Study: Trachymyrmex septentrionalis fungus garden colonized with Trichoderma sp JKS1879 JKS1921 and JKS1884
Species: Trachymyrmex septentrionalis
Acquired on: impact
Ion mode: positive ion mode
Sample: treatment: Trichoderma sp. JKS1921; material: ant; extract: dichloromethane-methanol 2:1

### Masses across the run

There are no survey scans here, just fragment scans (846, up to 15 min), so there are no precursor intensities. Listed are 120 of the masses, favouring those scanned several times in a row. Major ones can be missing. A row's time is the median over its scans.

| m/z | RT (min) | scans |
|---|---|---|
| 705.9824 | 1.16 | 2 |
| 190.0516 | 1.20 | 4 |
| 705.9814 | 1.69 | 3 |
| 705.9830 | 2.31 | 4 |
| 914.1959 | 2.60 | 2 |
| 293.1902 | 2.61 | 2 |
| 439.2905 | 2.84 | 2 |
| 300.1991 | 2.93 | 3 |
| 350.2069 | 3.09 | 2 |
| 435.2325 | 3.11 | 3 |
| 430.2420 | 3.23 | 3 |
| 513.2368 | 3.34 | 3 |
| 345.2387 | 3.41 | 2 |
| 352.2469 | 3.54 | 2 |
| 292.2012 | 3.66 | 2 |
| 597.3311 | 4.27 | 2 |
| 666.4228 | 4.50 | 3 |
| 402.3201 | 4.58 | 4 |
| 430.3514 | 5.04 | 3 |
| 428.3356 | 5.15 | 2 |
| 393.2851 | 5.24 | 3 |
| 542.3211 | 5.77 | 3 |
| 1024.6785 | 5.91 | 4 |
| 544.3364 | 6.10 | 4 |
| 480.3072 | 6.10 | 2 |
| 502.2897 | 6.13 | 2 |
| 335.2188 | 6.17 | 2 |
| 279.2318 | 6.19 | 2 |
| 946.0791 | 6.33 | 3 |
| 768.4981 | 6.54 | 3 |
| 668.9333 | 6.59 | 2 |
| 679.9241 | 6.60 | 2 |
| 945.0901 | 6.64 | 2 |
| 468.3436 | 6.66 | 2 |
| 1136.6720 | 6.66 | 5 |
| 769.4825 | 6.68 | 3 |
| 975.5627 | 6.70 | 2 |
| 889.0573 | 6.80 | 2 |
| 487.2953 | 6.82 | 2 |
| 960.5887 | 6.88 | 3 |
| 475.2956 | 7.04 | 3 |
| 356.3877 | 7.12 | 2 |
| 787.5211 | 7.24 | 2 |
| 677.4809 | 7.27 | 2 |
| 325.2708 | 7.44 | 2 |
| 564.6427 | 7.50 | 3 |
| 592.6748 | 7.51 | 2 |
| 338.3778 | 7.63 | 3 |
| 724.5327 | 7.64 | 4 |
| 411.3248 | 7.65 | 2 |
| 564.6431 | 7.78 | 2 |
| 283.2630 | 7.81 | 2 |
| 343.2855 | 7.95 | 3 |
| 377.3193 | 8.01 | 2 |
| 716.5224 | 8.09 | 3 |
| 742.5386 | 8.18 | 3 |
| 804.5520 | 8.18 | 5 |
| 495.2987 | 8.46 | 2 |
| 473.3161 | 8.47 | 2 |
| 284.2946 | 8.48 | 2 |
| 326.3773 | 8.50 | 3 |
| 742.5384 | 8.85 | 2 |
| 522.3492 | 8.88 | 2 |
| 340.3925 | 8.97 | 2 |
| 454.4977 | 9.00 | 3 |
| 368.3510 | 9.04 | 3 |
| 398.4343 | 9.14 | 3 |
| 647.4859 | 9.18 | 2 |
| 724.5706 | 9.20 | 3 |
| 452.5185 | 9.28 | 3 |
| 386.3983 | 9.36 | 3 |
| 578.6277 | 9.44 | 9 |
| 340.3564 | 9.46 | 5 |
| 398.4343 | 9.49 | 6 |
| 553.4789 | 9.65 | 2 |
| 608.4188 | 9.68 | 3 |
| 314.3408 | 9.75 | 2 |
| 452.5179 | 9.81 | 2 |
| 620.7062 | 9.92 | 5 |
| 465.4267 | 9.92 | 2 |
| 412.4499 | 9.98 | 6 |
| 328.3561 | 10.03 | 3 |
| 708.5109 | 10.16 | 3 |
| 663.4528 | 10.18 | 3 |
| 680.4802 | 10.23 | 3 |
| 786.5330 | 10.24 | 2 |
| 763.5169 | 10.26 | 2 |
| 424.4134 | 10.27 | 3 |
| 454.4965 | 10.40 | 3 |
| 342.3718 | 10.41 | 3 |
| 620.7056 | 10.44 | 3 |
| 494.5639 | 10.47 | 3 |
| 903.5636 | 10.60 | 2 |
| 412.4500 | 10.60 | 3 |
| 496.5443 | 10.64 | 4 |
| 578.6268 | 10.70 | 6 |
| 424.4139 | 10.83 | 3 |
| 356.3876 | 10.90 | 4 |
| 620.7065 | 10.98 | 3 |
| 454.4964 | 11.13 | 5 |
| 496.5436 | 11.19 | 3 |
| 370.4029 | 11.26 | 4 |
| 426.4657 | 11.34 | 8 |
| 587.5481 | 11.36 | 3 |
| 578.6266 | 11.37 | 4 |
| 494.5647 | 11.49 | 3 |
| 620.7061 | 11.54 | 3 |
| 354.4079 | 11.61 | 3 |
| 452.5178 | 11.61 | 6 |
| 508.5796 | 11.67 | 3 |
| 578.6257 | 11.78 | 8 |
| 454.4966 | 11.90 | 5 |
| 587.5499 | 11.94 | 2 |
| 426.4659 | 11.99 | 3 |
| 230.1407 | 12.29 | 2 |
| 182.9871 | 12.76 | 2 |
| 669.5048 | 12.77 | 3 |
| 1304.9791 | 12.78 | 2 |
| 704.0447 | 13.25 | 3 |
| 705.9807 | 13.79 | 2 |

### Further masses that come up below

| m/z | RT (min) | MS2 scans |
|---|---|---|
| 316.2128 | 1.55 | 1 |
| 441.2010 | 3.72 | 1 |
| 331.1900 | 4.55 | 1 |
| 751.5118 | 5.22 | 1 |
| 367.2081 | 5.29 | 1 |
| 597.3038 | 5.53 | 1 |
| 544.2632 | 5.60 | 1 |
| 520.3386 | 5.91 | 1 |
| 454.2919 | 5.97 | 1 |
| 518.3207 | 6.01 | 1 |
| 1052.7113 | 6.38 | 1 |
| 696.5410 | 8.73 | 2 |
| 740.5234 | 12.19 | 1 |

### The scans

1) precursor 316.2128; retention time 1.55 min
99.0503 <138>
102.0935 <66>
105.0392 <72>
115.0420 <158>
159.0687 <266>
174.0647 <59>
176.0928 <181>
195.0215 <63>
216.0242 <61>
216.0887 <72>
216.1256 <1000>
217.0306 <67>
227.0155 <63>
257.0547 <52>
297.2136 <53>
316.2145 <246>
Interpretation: Tentatively COC(=O)CCC(=O)OCCN1C(C)(C)CC(O)CC1(C)C (C16H29NO5, [M+H]+). A better scan would help confirm this.
Possible structures for C16H29NO5 [M+H]+ (probability):
COC(=O)CCC(=O)OCCN1C(C)(C)CC(O)CC1(C)C 65%
C=C(CC(=O)OC)OOCCN1C(C)(C)CC(O)CC1(C)C 3%
something else 32%
Peak formulas, by exact mass:
115.0420 C8H5N+•
159.0687 C10H9NO+•
176.0928 C7H14NO4+
216.0887 C9H14NO5+
216.1256 C10H18NO4+
316.2145 precursor

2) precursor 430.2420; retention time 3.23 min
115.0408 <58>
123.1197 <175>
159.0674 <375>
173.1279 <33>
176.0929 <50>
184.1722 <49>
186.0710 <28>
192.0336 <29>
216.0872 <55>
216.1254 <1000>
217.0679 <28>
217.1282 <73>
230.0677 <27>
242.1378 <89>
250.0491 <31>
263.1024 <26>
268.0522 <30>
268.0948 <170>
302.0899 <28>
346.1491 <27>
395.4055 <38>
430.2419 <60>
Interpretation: Tentatively COC(=O)CCC(=O)OCCN1C(C)(C)CC(OC(=O)CCC(=O)OC)CC1(C)C (C21H35NO8, [M+H]+).
Possible structures for C21H35NO8 [M+H]+ (probability):
COC(=O)CCC(=O)OCCN1C(C)(C)CC(OC(=O)CCC(=O)OC)CC1(C)C 63%
something else 37%
Peak formulas, by exact mass:
115.0408 C5H7O3+
176.0929 C7H14NO4+
216.0872 C9H14NO5+
216.1254 C10H18NO4+
268.0948 C13H16O6+•
430.2419 precursor

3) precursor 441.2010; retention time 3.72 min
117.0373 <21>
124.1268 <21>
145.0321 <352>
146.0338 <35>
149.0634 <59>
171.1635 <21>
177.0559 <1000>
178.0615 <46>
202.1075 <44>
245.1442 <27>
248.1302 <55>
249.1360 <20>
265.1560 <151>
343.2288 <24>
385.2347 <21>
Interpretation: [M+H]+ of C24H28N2O6: Diferuloyl putrescine, COc1cc(C=CC(=O)NCCCCNC(=O)C=Cc2ccc(O)c(OC)c2)ccc1O. Class: Cinnamic acids and derivatives.
Possible structures for C24H28N2O6 [M+H]+ (probability):
Diferuloyl putrescine, COc1cc(C=CC(=O)NCCCCNC(=O)C=Cc2ccc(O)c(OC)c2)ccc1O 91%
something else 9%
Peak formulas, by exact mass:
177.0559 C10H9O3+ feruloyl acylium
202.1075 C9H16NO4+
248.1302 C14H18NO3+ from *CCCCNC(=O)C=Cc1ccc(O)c(OC)c1
265.1560 C14H21N2O3+ from *NCCCCNC(=O)C=Cc1ccc(O)c(OC)c1

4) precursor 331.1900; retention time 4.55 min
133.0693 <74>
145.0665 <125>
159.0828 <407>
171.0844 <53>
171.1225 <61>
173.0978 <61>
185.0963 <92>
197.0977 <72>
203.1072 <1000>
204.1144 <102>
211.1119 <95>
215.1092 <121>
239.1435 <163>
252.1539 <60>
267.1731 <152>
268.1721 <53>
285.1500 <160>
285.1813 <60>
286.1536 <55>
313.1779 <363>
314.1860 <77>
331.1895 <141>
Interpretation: [M+H]+ of C20H26O4; probably 15-Hydroxy-7-oxodehydroabietic acid, CC(C)(O)c1ccc2c(c1)C(=O)CC1C(C)(C(=O)O)CCCC21C or a near isomer. Class: Prenol lipids.
Possible structures for C20H26O4 [M+H]+ (probability):
15-Hydroxy-7-oxodehydroabietic acid, CC(C)(O)c1ccc2c(c1)C(=O)CC1C(C)(C(=O)O)CCCC21C 46%
CC(CO)c1ccc2c(c1)C(=O)CC1C(C)(C(=O)O)CCCC21C (in silico) 3%
something else 51%
Peak formulas, by exact mass:
145.0665 C10H9O+
173.0978 C12H13O+
185.0963 C13H13O+
197.0977 C14H13O+
203.1072 C13H15O2+
204.1144 C13H16O2+•
211.1119 C15H15O+
215.1092 C14H15O2+
239.1435 C17H19O+ loss of C3H8O3
285.1500 C18H21O3+ loss of C2H6O
331.1895 precursor

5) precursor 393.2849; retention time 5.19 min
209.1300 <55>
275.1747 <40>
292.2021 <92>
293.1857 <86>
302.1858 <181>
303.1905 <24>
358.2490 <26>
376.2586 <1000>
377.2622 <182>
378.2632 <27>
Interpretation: Tentatively CC(C)(C)C(=O)Nc1cc(NC(=O)C(C)(C)C)cc(NC(=O)C(C)(C)C)c1 (C21H33N3O3, [M+NH4]+). Class: Benzene and substituted derivatives.
Possible structures for C21H33N3O3 [M+NH4]+ (probability):
CC(C)(C)C(=O)Nc1cc(NC(=O)C(C)(C)C)cc(NC(=O)C(C)(C)C)c1 67%
N-[3,5-bis(2-methylbutanoylamino)phenyl]-2-methylbutanamide, CCC(C)C(=O)Nc1cc(NC(=O)C(C)CC)cc(NC(=O)C(C)CC)c1 5%
something else 28%
Peak formulas, by exact mass:
209.1300 C11H17N2O2+
292.2021 C16H26N3O2+
293.1857 C16H25N2O3+
376.2586 C21H34N3O3+ loss of NH3

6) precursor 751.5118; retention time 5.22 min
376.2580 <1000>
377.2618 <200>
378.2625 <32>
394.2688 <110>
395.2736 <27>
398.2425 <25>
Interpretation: Appears at about the same time as scan 5, and together they fit one molecule, C21H33N3O3, as [M+NH4]+ there and [2M+H]+ here. Tentatively CC(C)(C)C(=O)Nc1cc(NC(=O)C(C)(C)C)cc(NC(=O)C(C)(C)C)c1 (C21H33N3O3, [2M+H]+). This ion alone may not settle the call.
Peak formulas, by exact mass:
376.2580 C16H34N5O5+
394.2688 C16H36N5O6+

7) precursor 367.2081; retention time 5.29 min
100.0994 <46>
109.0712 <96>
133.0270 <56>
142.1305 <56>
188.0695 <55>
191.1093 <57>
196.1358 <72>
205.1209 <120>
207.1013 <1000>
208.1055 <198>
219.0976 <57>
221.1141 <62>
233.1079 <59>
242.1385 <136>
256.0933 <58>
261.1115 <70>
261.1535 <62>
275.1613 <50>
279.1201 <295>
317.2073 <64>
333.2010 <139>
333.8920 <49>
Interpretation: Tentatively the lipid FA 18:2;O4 (C18H32O6, [M+Na]+). A better scan would help confirm this.
Peak formulas, by exact mass:
133.0270 C6H6NaO2+
205.1209 C11H18NaO2+
207.1013 C10H16NaO3+
275.1613 C15H24NaO3+ loss of C3H8O3
279.1201 C13H20NaO5+ loss of C5H12O

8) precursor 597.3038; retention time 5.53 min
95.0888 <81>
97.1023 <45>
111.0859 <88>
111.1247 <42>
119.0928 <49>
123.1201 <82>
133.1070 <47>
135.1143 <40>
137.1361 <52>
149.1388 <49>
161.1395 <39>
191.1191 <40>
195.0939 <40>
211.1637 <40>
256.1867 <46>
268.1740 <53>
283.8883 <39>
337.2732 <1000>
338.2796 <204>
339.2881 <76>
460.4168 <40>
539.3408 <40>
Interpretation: Tentatively the lipid LPI 18:2 (C27H49O12P, [M+H]+).
Peak formulas, by exact mass:
97.1023 C7H13+
337.2732 C21H37O3+

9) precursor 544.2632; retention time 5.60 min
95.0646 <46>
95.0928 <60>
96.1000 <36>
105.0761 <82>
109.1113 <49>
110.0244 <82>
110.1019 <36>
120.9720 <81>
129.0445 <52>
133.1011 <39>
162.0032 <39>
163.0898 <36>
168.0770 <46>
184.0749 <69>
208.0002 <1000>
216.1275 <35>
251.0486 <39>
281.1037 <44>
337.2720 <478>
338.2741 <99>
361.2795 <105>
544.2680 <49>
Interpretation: Tentatively the lipid LPS 18:2 (C24H44NO9P, [M+Na]+). This ion alone may not settle the call.
Peak formulas, by exact mass:
110.0244 C5H4NO2+
281.1037 C14H17O6+
337.2720 C19H38NaO3+
544.2680 precursor

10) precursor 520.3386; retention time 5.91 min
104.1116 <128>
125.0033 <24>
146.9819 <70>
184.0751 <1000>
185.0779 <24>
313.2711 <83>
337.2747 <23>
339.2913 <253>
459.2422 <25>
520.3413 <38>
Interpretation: Tentatively the lipid LPC 18:2 (C26H50NO7P, [M+H]+).
Peak formulas, by exact mass:
184.0751 C5H15NO4P+
339.2913 C21H39O3+
520.3413 precursor

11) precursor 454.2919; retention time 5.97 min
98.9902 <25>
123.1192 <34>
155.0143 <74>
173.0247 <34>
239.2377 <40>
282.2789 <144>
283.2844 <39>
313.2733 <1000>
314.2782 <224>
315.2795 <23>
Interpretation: Fragments are those of a lysophosphatidylethanolamine. Mass fits LPE 16:0, C21H44NO7P, as [M+H]+.
Peak formulas, by exact mass:
239.2377 C16H31O+
282.2789 C18H36NO+
313.2733 C19H37O3+

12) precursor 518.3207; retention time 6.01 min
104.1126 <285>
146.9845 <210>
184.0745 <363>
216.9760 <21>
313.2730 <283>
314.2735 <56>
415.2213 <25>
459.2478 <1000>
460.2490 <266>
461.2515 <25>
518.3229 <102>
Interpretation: Tentatively the lipid LPC 16:0 (C24H50NO7P, [M+Na]+).
Peak formulas, by exact mass:
146.9845 C4H4O4P+
313.2730 C19H37O3+
459.2478 C21H41NaO7P+ loss of C3H9N
518.3229 precursor

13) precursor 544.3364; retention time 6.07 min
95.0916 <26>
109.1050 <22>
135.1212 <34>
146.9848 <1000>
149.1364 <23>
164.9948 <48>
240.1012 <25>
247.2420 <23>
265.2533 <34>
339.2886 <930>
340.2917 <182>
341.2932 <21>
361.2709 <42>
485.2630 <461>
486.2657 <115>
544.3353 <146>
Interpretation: Likely formula C26H52NO7P ([M+Na]+, ion C26H52NNaO7P+). Class: Glycerophospholipids.
Peak formulas, by exact mass:
146.9848 C4H4O4P+
361.2709 C21H38NaO3+
485.2630 C23H43NaO7P+ loss of C3H9N
544.3353 precursor

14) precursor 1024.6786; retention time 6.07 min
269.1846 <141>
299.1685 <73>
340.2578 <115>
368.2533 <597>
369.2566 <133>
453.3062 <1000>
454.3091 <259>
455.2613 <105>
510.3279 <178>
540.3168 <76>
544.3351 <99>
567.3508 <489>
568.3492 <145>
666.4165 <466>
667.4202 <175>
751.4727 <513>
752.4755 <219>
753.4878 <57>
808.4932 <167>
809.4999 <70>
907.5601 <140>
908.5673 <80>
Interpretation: [M+H]+ of C49H89N11O12; probably Hypocrin NPDG D, CCCCCCCC(=O)NC(C)(C)C(=O)NCC(=O)NC(C(=O)NC(C)(C)C(=O)NCC(=O)NCC(=O)NC(C(=O)NC(C)(C)C(=O)NCC(=O)NC(C(=O)NC(CO)CC(C)C)C(C)C)C(C)C)C(C)C or a near isomer.
Peak formulas, by exact mass:
908.5673 C42H74N11O11+

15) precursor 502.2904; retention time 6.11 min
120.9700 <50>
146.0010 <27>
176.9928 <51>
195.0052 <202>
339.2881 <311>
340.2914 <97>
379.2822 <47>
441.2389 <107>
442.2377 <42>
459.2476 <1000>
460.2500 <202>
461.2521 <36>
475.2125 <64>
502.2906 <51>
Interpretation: LPE 18:1, C23H46NO7P, [M+Na]+ (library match). Class: lysophosphatidylethanolamine.
Peak formulas, by exact mass:
120.9700 C2H2O4P+
146.0010 C4H5NO3P+
176.9928 C3H7NaO5P+
339.2881 C19H40NaO3+
379.2822 C21H40NaO4+
441.2389 C21H39NaO6P+ loss of C2H7NO
442.2377 C20H38NNaO6P+ loss of C3H8O
459.2476 C21H41NaO7P+ loss of C2H5N
502.2906 precursor

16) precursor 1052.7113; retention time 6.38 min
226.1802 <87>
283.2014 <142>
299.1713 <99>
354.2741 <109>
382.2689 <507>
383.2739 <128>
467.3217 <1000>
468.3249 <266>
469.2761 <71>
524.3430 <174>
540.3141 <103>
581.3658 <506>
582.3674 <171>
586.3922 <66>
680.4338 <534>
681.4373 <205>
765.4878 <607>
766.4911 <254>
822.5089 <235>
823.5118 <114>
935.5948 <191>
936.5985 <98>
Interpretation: Tentatively CCCCCCCC(=O)NC(C)(CC)C(=O)NCC(=O)NC(C(=O)NC(C)(C)C(=O)NCC(=O)NCC(=O)NC(C(=O)NC(C)(C)C(=O)NCC(=O)NC(C(=O)NC(CO)CC(C)C)C(C)CC)C(C)C)C(C)C or a related isomer (C51H93N11O12, [M+H]+). Class: Polypeptides.
Possible structures for C51H93N11O12 [M+H]+ (probability):
CCCCCCCC(=O)NC(C)(CC)C(=O)NCC(=O)NC(C(=O)NC(C)(C)C(=O)NCC(=O)NCC(=O)NC(C(=O)NC(C)(C)C(=O)NCC(=O)NC(C(=O)NC(CO)CC(C)C)C(C)CC)C(C)C)C(C)C 31%
Hypocrin NPDG G, CCCCCCCC(=O)NC(C)(C)C(=O)NCC(=O)NC(CC(C)C)C(=O)NC(C)(C)C(=O)NCC(=O)NCC(=O)NC(C(=O)NC(C)(C)C(=O)NCC(=O)NC(C(=O)NC(CO)CC(C)C)C(C)CC)C(C)C 4%
something else 65%
Peak formulas, by exact mass:
935.5948 C45H79N10O11+
936.5985 C44H78N11O11+

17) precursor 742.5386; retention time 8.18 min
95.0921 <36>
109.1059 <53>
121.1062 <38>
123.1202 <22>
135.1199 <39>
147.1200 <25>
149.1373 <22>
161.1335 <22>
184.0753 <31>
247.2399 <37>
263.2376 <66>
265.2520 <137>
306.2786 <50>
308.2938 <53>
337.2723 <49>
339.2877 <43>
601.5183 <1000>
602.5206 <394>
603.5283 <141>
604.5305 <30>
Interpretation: Lipid: PE 36:3 (C41H76NO8P, [M+H]+). Sum composition; the individual chains are not resolved.
Peak formulas, by exact mass:
263.2376 C18H31O+
265.2520 C18H33O+
306.2786 C20H36NO+
601.5183 C39H69O4+

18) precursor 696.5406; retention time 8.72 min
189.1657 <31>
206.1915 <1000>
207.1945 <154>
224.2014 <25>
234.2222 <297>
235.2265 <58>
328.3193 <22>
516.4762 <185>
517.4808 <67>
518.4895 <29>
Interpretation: Tentatively the lipid HexCer 34:3;O2 (C40H73NO8, [M+H]+).
Peak formulas, by exact mass:
206.1915 C14H24N+
234.2222 C16H28N+

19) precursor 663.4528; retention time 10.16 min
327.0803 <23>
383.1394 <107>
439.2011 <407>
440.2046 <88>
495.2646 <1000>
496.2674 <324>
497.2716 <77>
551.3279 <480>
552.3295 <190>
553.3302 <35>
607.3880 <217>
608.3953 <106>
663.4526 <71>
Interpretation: [M+H]+ of Tris(2,4-di-tert-butylphenyl)phosphate (C42H63O4P); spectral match. CC(C)(C)c1ccc(OP(=O)(Oc2ccc(C(C)(C)C)cc2C(C)(C)C)Oc2ccc(C(C)(C)C)cc2C(C)(C)C)c(C(C)(C)C)c1. (Organic acids and derivatives / Organic phosphoric acids and derivatives).
Peak formulas, by exact mass:
551.3279 C34H48O4P+
663.4526 precursor

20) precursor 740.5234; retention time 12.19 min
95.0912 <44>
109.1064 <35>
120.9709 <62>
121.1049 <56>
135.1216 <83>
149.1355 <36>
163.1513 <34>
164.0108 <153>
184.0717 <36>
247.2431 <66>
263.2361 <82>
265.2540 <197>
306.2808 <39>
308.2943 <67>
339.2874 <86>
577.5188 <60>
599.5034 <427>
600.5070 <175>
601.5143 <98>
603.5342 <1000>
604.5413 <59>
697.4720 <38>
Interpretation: Probably PE 34:1, C39H76NO8P, as [M+Na]+. This ion alone may not settle the call.
Peak formulas, by exact mass:
247.2431 C18H31+
263.2361 C16H32NaO+
265.2540 C18H33O+
339.2874 C19H40NaO3+
599.5034 C37H68NaO4+
603.5342 C37H72NaO4+

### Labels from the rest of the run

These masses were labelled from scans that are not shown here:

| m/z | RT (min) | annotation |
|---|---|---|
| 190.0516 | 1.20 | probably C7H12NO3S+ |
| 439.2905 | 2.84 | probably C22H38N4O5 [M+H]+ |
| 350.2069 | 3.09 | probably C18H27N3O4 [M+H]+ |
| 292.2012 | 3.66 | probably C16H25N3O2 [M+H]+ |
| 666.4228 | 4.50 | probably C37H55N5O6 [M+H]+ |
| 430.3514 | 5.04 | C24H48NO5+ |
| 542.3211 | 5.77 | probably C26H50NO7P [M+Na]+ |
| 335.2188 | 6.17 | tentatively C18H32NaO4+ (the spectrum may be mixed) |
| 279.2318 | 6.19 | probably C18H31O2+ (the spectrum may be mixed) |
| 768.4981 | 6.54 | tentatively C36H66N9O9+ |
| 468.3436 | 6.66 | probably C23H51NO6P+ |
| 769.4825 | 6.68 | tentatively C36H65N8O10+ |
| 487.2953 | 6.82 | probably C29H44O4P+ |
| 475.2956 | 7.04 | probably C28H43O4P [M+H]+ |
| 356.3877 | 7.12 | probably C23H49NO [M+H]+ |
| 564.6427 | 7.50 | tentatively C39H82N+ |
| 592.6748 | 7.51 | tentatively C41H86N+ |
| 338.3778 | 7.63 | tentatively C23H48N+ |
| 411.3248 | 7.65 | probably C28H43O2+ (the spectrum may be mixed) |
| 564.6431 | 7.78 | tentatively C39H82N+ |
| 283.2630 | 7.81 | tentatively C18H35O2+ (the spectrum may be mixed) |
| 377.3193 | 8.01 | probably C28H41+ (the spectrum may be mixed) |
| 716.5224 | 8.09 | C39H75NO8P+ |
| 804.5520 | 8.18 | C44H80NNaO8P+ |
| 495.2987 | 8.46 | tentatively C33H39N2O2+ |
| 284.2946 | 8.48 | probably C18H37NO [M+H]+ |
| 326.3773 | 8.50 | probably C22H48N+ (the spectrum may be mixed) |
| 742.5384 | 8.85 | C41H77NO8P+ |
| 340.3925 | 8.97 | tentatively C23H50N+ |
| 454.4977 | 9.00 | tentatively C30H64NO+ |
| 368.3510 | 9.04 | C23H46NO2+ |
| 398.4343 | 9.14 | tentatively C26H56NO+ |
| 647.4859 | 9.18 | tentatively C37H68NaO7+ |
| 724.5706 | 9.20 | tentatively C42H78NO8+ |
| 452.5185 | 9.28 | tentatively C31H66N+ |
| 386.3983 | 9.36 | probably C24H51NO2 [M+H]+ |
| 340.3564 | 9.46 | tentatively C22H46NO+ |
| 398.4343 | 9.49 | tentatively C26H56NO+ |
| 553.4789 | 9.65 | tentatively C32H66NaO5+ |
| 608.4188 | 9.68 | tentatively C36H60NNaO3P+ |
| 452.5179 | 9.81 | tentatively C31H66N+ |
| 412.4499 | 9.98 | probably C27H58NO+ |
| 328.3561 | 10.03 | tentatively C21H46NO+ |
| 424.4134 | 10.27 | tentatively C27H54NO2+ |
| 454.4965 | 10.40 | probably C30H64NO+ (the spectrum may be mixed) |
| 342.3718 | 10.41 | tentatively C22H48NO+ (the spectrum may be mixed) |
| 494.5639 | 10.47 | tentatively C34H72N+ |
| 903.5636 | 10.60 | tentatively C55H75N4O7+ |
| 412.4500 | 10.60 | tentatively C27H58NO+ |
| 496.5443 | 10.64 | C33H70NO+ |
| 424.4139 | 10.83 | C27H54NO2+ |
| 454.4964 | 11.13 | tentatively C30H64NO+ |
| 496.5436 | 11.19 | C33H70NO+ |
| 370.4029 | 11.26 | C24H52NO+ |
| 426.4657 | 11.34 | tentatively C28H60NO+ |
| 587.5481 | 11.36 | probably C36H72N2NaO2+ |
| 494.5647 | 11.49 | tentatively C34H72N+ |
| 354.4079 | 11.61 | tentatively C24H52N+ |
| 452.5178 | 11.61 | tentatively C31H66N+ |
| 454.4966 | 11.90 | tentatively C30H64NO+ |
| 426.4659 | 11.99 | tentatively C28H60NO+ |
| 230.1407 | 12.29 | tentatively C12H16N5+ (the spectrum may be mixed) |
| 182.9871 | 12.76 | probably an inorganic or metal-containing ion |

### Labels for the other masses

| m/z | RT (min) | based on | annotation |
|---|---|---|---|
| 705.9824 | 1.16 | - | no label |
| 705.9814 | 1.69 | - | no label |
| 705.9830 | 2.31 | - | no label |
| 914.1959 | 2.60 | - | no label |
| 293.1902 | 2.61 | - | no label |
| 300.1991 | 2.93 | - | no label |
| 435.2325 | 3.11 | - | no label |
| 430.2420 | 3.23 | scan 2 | tentatively COC(=O)CCC(=O)OCCN1C(C)(C)CC(OC(=O)CCC(=O)OC)CC1(C)C, C21H35NO8 [M+H]+, usually a lab contaminant |
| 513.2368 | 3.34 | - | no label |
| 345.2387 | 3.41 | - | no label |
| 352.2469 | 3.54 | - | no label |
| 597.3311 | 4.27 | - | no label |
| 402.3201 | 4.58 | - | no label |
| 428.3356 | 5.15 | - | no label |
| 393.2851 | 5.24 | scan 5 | tentatively CC(C)(C)C(=O)Nc1cc(NC(=O)C(C)(C)C)cc(NC(=O)C(C)(C)C)c1, C21H33N3O3 [M+NH4]+, usually a lab contaminant |
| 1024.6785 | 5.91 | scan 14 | likely Hypocrin NPDG D or an isomer, C49H89N11O12 [M+H]+ |
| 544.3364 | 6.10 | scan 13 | probably C26H52NO7P [M+Na]+ |
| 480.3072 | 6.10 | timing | probably [M+H]+ of the molecule that gives 502.2897 (putatively LPE 18:1) |
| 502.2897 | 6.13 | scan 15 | putatively LPE 18:1, C23H46NO7P [M+Na]+ |
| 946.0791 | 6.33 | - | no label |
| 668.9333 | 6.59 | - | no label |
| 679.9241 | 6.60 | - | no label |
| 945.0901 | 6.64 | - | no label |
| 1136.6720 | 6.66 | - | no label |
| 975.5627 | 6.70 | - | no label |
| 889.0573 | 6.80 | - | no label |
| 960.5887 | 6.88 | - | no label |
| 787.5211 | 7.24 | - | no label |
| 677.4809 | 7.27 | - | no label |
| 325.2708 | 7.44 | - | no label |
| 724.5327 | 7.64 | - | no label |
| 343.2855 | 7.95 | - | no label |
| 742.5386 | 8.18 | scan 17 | PE 36:3, C41H76NO8P [M+H]+ |
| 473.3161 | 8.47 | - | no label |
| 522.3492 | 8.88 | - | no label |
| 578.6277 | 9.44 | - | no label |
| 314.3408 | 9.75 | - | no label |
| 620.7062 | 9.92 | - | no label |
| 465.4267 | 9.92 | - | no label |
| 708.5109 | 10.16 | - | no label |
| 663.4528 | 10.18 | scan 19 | putatively Tris(2,4-di-tert-butylphenyl)phosphate, C42H63O4P [M+H]+, usually a lab contaminant |
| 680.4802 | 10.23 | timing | probably [M+NH4]+ of the molecule that gives 663.4528 (putatively Tris(2,4-di-tert-butylphenyl)phosphate), usually a lab contaminant |
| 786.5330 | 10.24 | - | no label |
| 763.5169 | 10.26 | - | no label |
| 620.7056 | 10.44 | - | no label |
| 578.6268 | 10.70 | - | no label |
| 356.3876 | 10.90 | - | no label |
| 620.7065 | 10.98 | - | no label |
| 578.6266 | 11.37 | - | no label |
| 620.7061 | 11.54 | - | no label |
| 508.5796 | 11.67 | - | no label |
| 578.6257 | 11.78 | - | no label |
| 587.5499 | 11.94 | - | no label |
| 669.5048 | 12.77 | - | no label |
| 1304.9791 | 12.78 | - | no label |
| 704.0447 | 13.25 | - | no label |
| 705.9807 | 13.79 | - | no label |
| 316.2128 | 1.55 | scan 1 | tentatively COC(=O)CCC(=O)OCCN1C(C)(C)CC(O)CC1(C)C, C16H29NO5 [M+H]+, usually a lab contaminant |
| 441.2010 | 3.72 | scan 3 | Diferuloyl putrescine, C24H28N2O6 [M+H]+ |
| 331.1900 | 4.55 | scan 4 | likely 15-Hydroxy-7-oxodehydroabietic acid or an isomer, C20H26O4 [M+H]+ |
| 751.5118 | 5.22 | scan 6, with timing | probably [2M+H]+ of the molecule that gives 393.2851 (C21H33N3O3), usually a lab contaminant |
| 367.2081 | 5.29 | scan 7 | tentatively FA 18:2;O4, C18H32O6 [M+Na]+ |
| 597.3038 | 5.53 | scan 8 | tentatively LPI 18:2, C27H49O12P [M+H]+ |
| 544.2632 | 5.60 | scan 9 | tentatively LPS 18:2, C24H44NO9P [M+Na]+ |
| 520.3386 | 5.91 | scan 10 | tentatively LPC 18:2, C26H50NO7P [M+H]+ |
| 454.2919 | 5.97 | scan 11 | LPE 16:0, C21H44NO7P [M+H]+ |
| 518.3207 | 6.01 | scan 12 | tentatively LPC 16:0, C24H50NO7P [M+Na]+ |
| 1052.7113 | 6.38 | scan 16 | tentatively CCCCCCCC(=O)NC(C)(CC)C(=O)NCC(=O)NC(C(=O)NC(C)(C)C(=O)NCC(=O)NCC(=O)NC(C(=O)NC(C)(C)C(=O)NCC(=O)NC(C(=O)NC(CO)CC(C)C)C(C)CC)C(C)C)C(C)C or an isomer, C51H93N11O12 [M+H]+ |
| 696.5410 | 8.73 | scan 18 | tentatively HexCer 34:3;O2, C40H73NO8 [M+H]+ |
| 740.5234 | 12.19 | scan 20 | likely PE 34:1, C39H76NO8P [M+Na]+ |

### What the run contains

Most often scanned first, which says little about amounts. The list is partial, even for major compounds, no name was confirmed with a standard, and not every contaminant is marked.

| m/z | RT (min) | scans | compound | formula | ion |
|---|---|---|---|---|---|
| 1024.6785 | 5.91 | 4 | likely Hypocrin NPDG D or an isomer | C49H89N11O12 | [M+H]+ |
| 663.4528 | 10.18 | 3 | putatively Tris(2,4-di-tert-butylphenyl)phosphate, usually a lab contaminant | C42H63O4P | [M+H]+ |
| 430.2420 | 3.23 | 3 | tentatively COC(=O)CCC(=O)OCCN1C(C)(C)CC(OC(=O)CCC(=O)OC)CC1(C)C, usually a lab contaminant | C21H35NO8 | [M+H]+ |
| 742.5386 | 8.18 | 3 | PE 36:3 | C41H76NO8P | [M+H]+ |
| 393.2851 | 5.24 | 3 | tentatively CC(C)(C)C(=O)Nc1cc(NC(=O)C(C)(C)C)cc(NC(=O)C(C)(C)C)c1, usually a lab contaminant | C21H33N3O3 | [M+NH4]+ |
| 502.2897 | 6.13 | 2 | putatively LPE 18:1 | C23H46NO7P | [M+Na]+ |
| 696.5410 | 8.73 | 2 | tentatively HexCer 34:3;O2 | C40H73NO8 | [M+H]+ |
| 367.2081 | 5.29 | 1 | tentatively FA 18:2;O4 | C18H32O6 | [M+Na]+ |
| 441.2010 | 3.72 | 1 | Diferuloyl putrescine | C24H28N2O6 | [M+H]+ |
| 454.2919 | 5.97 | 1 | LPE 16:0 | C21H44NO7P | [M+H]+ |
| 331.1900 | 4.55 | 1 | likely 15-Hydroxy-7-oxodehydroabietic acid or an isomer | C20H26O4 | [M+H]+ |
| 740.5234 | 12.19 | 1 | likely PE 34:1 | C39H76NO8P | [M+Na]+ |
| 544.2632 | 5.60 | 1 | tentatively LPS 18:2 | C24H44NO9P | [M+Na]+ |
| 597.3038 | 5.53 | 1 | tentatively LPI 18:2 | C27H49O12P | [M+H]+ |
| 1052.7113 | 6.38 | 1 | tentatively CCCCCCCC(=O)NC(C)(CC)C(=O)NCC(=O)NC(C(=O)NC(C)(C)C(=O)NCC(=O)NCC(=O)NC(C(=O)NC(C)(C)C(=O)NCC(=O)NC(C(=O)NC(CO)CC(C)C)C(C)CC)C(C)C)C(C)C or an isomer | C51H93N11O12 | [M+H]+ |
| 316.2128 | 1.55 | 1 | tentatively COC(=O)CCC(=O)OCCN1C(C)(C)CC(O)CC1(C)C, usually a lab contaminant | C16H29NO5 | [M+H]+ |
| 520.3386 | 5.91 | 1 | tentatively LPC 18:2 | C26H50NO7P | [M+H]+ |
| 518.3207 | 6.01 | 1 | tentatively LPC 16:0 | C24H50NO7P | [M+Na]+ |